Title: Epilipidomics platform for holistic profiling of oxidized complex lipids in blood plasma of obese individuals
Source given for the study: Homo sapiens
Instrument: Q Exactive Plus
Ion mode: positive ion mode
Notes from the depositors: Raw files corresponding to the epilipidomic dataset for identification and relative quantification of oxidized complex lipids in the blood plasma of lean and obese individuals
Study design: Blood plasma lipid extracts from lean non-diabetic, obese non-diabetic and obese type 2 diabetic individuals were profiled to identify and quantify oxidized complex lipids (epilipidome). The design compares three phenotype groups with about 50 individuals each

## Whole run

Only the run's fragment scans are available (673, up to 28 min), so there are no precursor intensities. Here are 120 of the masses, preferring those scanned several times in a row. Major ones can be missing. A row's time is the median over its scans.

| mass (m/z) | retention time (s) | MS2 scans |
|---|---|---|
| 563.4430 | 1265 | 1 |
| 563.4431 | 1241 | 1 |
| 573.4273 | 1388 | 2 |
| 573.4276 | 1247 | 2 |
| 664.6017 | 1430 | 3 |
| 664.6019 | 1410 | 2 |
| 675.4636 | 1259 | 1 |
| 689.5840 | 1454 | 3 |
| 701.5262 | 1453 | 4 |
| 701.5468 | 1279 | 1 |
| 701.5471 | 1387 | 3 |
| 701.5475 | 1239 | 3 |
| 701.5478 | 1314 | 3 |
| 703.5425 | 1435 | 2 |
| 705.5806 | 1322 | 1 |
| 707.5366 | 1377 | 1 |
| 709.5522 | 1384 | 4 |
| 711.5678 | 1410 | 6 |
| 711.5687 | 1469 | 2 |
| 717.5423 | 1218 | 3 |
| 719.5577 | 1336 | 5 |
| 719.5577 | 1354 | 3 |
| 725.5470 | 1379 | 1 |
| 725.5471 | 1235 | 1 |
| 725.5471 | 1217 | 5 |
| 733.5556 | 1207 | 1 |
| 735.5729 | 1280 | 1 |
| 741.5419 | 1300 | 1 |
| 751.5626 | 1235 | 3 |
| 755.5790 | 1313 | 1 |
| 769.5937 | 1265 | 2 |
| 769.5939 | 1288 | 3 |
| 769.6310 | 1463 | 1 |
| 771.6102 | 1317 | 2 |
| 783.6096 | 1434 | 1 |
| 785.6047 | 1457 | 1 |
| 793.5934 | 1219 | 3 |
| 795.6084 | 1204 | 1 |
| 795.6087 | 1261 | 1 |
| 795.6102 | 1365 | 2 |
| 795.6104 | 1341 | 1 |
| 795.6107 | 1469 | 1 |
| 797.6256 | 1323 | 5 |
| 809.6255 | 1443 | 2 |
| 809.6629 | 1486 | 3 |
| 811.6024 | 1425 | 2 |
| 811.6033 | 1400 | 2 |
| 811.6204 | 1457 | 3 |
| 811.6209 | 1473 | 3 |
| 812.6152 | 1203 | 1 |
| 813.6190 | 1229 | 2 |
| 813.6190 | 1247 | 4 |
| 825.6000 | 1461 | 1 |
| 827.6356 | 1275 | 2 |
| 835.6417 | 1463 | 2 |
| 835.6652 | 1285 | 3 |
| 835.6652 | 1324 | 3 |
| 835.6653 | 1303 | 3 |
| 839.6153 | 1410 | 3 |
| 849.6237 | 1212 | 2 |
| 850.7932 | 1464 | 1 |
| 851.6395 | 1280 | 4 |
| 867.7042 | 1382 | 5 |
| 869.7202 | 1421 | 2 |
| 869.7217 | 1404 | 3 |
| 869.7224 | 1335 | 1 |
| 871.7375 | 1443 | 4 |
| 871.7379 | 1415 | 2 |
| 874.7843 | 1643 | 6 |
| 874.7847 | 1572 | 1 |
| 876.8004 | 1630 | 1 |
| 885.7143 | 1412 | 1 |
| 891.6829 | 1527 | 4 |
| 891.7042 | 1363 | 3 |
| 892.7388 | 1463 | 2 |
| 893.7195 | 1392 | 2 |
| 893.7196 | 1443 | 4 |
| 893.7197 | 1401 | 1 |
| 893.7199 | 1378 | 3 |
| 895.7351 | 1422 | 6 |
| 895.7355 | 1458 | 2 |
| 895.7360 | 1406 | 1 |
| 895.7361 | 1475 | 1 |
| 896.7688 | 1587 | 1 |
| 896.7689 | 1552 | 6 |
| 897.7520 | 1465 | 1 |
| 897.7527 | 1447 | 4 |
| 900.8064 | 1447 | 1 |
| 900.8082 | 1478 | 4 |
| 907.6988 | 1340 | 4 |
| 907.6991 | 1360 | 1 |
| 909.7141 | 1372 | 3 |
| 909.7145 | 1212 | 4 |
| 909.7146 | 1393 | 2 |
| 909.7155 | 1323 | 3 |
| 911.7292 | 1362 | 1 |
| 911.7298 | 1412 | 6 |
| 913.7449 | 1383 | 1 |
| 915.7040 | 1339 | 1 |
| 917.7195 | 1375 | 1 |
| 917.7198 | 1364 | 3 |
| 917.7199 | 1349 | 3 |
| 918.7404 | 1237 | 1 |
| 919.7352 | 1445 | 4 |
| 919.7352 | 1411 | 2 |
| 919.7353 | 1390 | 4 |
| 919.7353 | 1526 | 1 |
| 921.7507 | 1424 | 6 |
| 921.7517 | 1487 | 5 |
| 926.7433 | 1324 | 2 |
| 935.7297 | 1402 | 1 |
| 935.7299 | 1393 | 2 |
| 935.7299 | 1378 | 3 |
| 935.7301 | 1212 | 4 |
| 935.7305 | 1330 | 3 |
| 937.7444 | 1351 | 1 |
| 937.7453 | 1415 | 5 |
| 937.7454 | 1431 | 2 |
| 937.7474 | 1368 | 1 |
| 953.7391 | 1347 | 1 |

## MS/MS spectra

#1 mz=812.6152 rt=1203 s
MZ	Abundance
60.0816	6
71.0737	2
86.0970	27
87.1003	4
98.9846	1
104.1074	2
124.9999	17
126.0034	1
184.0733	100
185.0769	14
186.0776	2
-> Fragments are those of a phosphatidylcholine. Mass fits PC 38:3, C46H86NO8P, as [M+H]+. Sum composition; the individual chains are not resolved.
Peaks: m/z 60.0816 C3H10N+ | m/z 86.0970 C5H12N+

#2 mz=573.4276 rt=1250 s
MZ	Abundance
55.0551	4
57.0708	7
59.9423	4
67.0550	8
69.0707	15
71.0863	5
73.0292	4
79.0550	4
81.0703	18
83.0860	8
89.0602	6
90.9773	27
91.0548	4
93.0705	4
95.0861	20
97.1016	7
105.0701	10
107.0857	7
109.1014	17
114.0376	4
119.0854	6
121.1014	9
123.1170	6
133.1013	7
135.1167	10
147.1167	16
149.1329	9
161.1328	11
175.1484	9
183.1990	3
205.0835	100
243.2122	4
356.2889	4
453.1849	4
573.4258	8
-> C37H58NaO3+; most likely C37H58O3 as [M+Na]+. No structure assigned. (p = 0.86). Likely class: Steroids and steroid derivatives.
Peaks: m/z 57.0708 C4H9+ | m/z 67.0550 C5H7+ | m/z 69.0707 C5H9+ | m/z 71.0863 C5H11+ | m/z 73.0292 C3H5O2+ | m/z 81.0703 C6H9+ | m/z 83.0860 C6H11+ | m/z 91.0548 C7H7+ | m/z 93.0705 C7H9+ | m/z 95.0861 C7H11+ | m/z 97.1016 C7H13+ | m/z 105.0701 C8H9+ | m/z 107.0857 C8H11+ | m/z 109.1014 C8H13+ | m/z 119.0854 C9H11+ | m/z 161.1328 C12H17+ | m/z 175.1484 C13H19+ | m/z 205.0835 C10H14NaO3+ | m/z 243.2122 C18H27+ | m/z 573.4258 precursor

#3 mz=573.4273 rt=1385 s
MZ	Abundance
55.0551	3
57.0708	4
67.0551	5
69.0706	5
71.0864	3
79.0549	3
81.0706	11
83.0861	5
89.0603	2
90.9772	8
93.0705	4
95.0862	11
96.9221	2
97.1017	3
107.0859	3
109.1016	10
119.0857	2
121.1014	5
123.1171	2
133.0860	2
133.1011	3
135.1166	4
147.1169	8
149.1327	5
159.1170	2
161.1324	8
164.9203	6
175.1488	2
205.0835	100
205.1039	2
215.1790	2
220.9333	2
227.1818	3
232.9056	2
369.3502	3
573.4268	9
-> C37H58NaO3+; most likely C37H58O3 as [M+Na]+. No structure assigned. (p = 0.85). Likely class: Steroids and steroid derivatives.
Peaks: m/z 67.0551 C5H7+ | m/z 69.0706 C5H9+ | m/z 81.0706 C6H9+ | m/z 83.0861 C6H11+ | m/z 95.0862 C7H11+ | m/z 109.1016 C8H13+ | m/z 161.1324 C12H17+ | m/z 205.0835 C10H14NaO3+ | m/z 573.4268 precursor

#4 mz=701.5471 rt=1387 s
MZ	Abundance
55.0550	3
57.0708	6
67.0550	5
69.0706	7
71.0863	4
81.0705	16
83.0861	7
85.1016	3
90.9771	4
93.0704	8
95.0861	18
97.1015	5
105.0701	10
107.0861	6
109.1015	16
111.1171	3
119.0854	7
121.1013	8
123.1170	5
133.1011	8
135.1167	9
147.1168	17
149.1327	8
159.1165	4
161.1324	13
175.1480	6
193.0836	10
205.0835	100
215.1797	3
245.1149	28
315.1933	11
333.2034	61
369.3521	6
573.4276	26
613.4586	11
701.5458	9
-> C45H74NaO4+; most likely C45H74O4 as [M+Na]+. No structure assigned. This ion alone may not settle the call. (p = 0.78).
Peaks: m/z 57.0708 C4H9+ | m/z 67.0550 C5H7+ | m/z 69.0706 C5H9+ | m/z 81.0705 C6H9+ | m/z 83.0861 C6H11+ | m/z 93.0704 C7H9+ | m/z 95.0861 C7H11+ | m/z 97.1015 C7H13+ | m/z 105.0701 C8H9+ | m/z 107.0861 C8H11+ | m/z 109.1015 C8H13+ | m/z 119.0854 C9H11+ | m/z 161.1324 C12H17+ | m/z 175.1480 C13H19+ | m/z 193.0836 C9H14NaO3+ | m/z 205.0835 C10H14NaO3+ | m/z 245.1149 C13H18NaO3+ | m/z 369.3521 C27H45+ | m/z 701.5458 precursor

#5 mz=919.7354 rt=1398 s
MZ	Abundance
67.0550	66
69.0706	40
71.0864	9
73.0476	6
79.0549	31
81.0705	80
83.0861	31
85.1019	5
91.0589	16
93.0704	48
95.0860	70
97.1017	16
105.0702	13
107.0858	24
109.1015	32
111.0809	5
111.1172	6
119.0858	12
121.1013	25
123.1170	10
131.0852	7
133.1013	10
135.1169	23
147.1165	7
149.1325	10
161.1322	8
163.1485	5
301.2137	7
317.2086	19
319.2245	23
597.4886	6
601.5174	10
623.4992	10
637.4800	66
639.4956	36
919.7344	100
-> C57H100NaO7+; most likely C57H100O7 as [M+Na]+. No structure assigned. (p = 0.75).
Peaks: m/z 67.0550 C5H7+ | m/z 69.0706 C5H9+ | m/z 71.0864 C5H11+ | m/z 79.0549 C6H7+ | m/z 81.0705 C6H9+ | m/z 83.0861 C6H11+ | m/z 85.1019 C6H13+ | m/z 93.0704 C7H9+ | m/z 95.0860 C7H11+ | m/z 97.1017 C7H13+ | m/z 105.0702 C8H9+ | m/z 107.0858 C8H11+ | m/z 109.1015 C8H13+ | m/z 111.0809 C7H11O+ | m/z 111.1172 C8H15+ | m/z 119.0858 C9H11+ | m/z 131.0852 C10H11+ | m/z 161.1322 C12H17+ | m/z 163.1485 C12H19+ | m/z 601.5174 C37H70NaO4+ | m/z 919.7344 precursor

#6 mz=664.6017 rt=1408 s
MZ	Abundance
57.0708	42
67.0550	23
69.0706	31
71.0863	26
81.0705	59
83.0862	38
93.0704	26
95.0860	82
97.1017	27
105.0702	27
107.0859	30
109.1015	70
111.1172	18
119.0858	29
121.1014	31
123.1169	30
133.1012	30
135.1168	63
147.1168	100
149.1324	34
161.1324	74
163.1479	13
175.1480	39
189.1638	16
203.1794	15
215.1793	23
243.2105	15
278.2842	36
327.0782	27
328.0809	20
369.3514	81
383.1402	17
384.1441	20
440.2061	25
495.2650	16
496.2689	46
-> cholesteryl ester; CE 18:3; C45H74O2; [M+NH4]+. The chain is known only by its carbons and double bonds.
Peaks: m/z 57.0708 C4H9+ | m/z 67.0550 C5H7+ | m/z 69.0706 C5H9+ | m/z 71.0863 C5H11+ | m/z 81.0705 C6H9+ | m/z 83.0862 C6H11+ | m/z 93.0704 C7H9+ | m/z 95.0860 C7H11+ | m/z 97.1017 C7H13+ | m/z 105.0702 C8H9+ | m/z 107.0859 C8H11+ | m/z 109.1015 C8H13+ | m/z 111.1172 C8H15+ | m/z 119.0858 C9H11+ | m/z 161.1324 C12H17+ | m/z 163.1479 C12H19+ | m/z 175.1480 C13H19+ | m/z 189.1638 C14H21+ | m/z 203.1794 C15H23+ | m/z 215.1793 C16H23+

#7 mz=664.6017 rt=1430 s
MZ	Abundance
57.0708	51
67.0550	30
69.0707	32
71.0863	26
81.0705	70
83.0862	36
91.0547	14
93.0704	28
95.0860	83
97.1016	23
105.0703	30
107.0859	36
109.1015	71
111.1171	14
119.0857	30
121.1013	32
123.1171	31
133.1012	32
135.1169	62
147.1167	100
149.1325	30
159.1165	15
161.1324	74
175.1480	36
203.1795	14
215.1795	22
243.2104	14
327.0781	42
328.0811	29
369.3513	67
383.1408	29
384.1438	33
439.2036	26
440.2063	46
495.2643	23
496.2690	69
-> Lipid: CE 18:3 (C45H74O2, [M+NH4]+).
Peaks: m/z 57.0708 C4H9+ | m/z 67.0550 C5H7+ | m/z 69.0707 C5H9+ | m/z 71.0863 C5H11+ | m/z 81.0705 C6H9+ | m/z 83.0862 C6H11+ | m/z 91.0547 C7H7+ | m/z 93.0704 C7H9+ | m/z 95.0860 C7H11+ | m/z 97.1016 C7H13+ | m/z 105.0703 C8H9+ | m/z 107.0859 C8H11+ | m/z 109.1015 C8H13+ | m/z 111.1171 C8H15+ | m/z 119.0857 C9H11+ | m/z 159.1165 C12H15+ | m/z 161.1324 C12H17+ | m/z 175.1480 C13H19+ | m/z 203.1795 C15H23+ | m/z 215.1795 C16H23+

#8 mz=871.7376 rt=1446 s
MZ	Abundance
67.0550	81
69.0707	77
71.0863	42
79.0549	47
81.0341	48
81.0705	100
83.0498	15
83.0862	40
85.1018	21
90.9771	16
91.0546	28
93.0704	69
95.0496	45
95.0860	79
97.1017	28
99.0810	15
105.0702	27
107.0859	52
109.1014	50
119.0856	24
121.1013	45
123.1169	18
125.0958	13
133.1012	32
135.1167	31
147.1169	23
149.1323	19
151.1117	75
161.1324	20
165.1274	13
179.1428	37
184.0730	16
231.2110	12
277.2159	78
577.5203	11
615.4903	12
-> C55H99O7+; most likely C55H98O7 as [M+H]+. No structure assigned. (p = 0.89). Likely class: Glycerolipids.
Peaks: m/z 67.0550 C5H7+ | m/z 69.0707 C5H9+ | m/z 71.0863 C5H11+ | m/z 79.0549 C6H7+ | m/z 81.0341 C5H5O+ | m/z 81.0705 C6H9+ | m/z 83.0498 C5H7O+ | m/z 83.0862 C6H11+ | m/z 85.1018 C6H13+ | m/z 91.0546 C7H7+ | m/z 93.0704 C7H9+ | m/z 95.0496 C6H7O+ | m/z 95.0860 C7H11+ | m/z 97.1017 C7H13+ | m/z 99.0810 C6H11O+ | m/z 105.0702 C8H9+ | m/z 107.0859 C8H11+ | m/z 109.1014 C8H13+ | m/z 119.0856 C9H11+ | m/z 125.0958 C8H13O+ | m/z 151.1117 C10H15O+ | m/z 161.1324 C12H17+ | m/z 165.1274 C11H17O+ | m/z 179.1428 C12H19O+ | m/z 231.2110 C17H27+ | m/z 577.5203 C37H69O4+

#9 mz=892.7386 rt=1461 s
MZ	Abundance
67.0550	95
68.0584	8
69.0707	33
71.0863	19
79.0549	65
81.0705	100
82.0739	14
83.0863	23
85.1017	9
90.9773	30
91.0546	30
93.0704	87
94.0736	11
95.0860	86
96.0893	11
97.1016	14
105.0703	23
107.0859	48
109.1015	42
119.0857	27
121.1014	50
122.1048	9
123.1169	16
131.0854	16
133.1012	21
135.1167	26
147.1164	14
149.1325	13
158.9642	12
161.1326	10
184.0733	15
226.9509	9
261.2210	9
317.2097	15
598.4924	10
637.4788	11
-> C57H98NO6+; most likely C57H94O6 as [M+NH4]+. No structure assigned. (p = 0.96). Likely class: Glycerolipids.
Peaks: m/z 67.0550 C5H7+ | m/z 69.0707 C5H9+ | m/z 71.0863 C5H11+ | m/z 79.0549 C6H7+ | m/z 81.0705 C6H9+ | m/z 83.0863 C6H11+ | m/z 85.1017 C6H13+ | m/z 91.0546 C7H7+ | m/z 93.0704 C7H9+ | m/z 95.0860 C7H11+ | m/z 97.1016 C7H13+ | m/z 105.0703 C8H9+ | m/z 107.0859 C8H11+ | m/z 109.1015 C8H13+ | m/z 119.0857 C9H11+ | m/z 131.0854 C10H11+ | m/z 161.1326 C12H17+

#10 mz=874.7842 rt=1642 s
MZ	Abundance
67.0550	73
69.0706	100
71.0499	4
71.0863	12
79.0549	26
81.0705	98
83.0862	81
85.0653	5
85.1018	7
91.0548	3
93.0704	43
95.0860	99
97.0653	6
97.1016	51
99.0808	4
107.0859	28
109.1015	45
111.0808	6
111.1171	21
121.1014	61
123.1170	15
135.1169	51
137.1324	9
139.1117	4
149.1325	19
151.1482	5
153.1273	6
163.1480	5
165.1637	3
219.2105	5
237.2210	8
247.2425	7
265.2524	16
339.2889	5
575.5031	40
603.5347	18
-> [M+NH4]+ of TG 52:3, C55H100O6 (rule-based lipid annotation).
Peaks: m/z 67.0550 C5H7+ | m/z 69.0706 C5H9+ | m/z 71.0863 C5H11+ | m/z 79.0549 C6H7+ | m/z 81.0705 C6H9+ | m/z 83.0862 C6H11+ | m/z 85.0653 C5H9O+ | m/z 85.1018 C6H13+ | m/z 93.0704 C7H9+ | m/z 95.0860 C7H11+ | m/z 97.0653 C6H9O+ | m/z 97.1016 C7H13+ | m/z 99.0808 C6H11O+ | m/z 107.0859 C8H11+ | m/z 109.1015 C8H13+ | m/z 111.0808 C7H11O+ | m/z 111.1171 C8H15+ | m/z 137.1324 C10H17+ | m/z 139.1117 C9H15O+ | m/z 151.1482 C11H19+ | m/z 153.1273 C10H17O+ | m/z 163.1480 C12H19+ | m/z 247.2425 C18H31+

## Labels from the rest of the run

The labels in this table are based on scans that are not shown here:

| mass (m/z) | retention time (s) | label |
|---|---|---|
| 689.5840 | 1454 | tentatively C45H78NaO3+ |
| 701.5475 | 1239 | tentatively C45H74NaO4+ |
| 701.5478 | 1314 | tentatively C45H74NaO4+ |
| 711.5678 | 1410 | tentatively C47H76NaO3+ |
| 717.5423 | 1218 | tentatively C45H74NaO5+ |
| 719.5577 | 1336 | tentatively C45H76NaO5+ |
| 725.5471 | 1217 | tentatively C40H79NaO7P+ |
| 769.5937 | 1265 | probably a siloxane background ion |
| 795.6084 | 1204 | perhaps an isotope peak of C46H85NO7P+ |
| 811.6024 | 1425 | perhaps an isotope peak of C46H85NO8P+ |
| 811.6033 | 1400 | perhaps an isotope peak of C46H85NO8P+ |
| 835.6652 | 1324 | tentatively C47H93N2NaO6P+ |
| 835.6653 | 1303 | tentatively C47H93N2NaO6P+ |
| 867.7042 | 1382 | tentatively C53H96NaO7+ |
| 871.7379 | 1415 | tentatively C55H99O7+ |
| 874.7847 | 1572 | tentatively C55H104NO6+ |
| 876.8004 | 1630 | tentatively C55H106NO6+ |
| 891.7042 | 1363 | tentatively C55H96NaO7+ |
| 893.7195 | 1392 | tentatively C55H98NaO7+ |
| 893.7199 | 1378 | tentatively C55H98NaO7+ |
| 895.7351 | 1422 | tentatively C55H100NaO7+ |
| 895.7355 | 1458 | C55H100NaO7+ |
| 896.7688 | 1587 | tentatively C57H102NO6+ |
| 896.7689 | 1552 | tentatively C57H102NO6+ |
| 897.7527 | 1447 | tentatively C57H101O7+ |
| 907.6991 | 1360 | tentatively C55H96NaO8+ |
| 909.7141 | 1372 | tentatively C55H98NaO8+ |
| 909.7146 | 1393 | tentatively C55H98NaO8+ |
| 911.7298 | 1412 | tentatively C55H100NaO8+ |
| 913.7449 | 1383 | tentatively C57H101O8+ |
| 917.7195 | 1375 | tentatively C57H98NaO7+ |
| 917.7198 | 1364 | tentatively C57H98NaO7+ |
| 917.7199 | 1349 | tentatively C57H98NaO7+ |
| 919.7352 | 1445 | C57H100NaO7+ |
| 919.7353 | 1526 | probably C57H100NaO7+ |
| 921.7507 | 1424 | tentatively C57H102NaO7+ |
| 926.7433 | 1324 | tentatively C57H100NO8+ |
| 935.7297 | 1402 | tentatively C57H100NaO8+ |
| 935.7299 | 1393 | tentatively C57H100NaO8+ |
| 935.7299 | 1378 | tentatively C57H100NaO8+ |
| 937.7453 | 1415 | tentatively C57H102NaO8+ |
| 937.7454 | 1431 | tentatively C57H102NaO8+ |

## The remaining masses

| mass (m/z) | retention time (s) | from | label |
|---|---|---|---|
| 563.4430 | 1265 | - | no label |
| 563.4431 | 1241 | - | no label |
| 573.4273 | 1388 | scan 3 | probably C37H58O3 [M+Na]+ |
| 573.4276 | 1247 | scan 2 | probably C37H58O3 [M+Na]+ |
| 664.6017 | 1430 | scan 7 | CE 18:3, C45H74O2 [M+NH4]+ |
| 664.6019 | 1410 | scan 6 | CE 18:3, C45H74O2 [M+NH4]+ |
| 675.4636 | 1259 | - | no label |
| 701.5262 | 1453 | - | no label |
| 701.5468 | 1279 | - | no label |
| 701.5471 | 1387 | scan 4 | probably C45H74O4 [M+Na]+ |
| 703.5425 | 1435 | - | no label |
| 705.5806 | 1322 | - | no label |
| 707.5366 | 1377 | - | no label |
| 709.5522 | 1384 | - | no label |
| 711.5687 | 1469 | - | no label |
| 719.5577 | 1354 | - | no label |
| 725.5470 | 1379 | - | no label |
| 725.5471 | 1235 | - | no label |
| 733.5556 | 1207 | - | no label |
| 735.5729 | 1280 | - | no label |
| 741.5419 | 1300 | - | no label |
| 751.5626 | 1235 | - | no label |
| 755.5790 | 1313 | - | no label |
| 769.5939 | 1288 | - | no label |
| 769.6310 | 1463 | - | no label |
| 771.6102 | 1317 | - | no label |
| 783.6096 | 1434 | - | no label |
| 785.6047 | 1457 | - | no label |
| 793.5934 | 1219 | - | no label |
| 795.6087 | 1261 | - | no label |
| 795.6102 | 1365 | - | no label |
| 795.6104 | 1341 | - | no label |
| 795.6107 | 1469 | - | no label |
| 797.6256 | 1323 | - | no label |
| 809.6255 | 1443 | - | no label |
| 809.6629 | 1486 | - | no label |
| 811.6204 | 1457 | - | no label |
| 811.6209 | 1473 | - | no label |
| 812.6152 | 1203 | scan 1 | PC 38:3, C46H86NO8P [M+H]+ |
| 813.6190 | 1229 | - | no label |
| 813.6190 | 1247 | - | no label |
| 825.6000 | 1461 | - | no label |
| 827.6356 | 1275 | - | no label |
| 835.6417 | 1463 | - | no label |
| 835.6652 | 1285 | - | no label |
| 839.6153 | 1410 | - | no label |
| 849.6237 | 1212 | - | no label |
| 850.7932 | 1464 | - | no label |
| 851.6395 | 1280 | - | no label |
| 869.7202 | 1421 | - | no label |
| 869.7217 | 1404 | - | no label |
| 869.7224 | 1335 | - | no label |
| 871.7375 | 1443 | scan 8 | probably C55H98O7 [M+H]+ |
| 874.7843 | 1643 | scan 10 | TG 52:3, C55H100O6 [M+NH4]+ |
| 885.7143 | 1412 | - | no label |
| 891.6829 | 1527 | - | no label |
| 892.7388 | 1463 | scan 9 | probably C57H94O6 [M+NH4]+ |
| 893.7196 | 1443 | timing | probably [M+Na]+ of the molecule that gives 871.7375 (C55H98O7) |
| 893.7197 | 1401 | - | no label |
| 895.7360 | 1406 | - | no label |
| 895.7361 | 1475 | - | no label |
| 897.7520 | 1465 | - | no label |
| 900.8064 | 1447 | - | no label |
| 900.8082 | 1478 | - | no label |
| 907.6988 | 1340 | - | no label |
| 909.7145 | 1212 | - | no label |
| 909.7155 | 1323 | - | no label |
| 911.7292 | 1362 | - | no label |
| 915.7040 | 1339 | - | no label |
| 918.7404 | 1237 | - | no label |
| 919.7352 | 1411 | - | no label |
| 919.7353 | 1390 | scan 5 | probably C57H100O7 [M+Na]+ |
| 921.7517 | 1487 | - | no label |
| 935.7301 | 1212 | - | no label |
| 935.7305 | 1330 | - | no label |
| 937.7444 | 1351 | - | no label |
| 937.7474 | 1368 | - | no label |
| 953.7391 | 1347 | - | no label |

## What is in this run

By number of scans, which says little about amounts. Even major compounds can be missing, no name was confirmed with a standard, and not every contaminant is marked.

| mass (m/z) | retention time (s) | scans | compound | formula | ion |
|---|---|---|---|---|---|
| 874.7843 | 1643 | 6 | TG 52:3 | C55H100O6 | [M+NH4]+ |
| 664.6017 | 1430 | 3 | CE 18:3 | C45H74O2 | [M+NH4]+ |
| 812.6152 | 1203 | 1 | PC 38:3 | C46H86NO8P | [M+H]+ |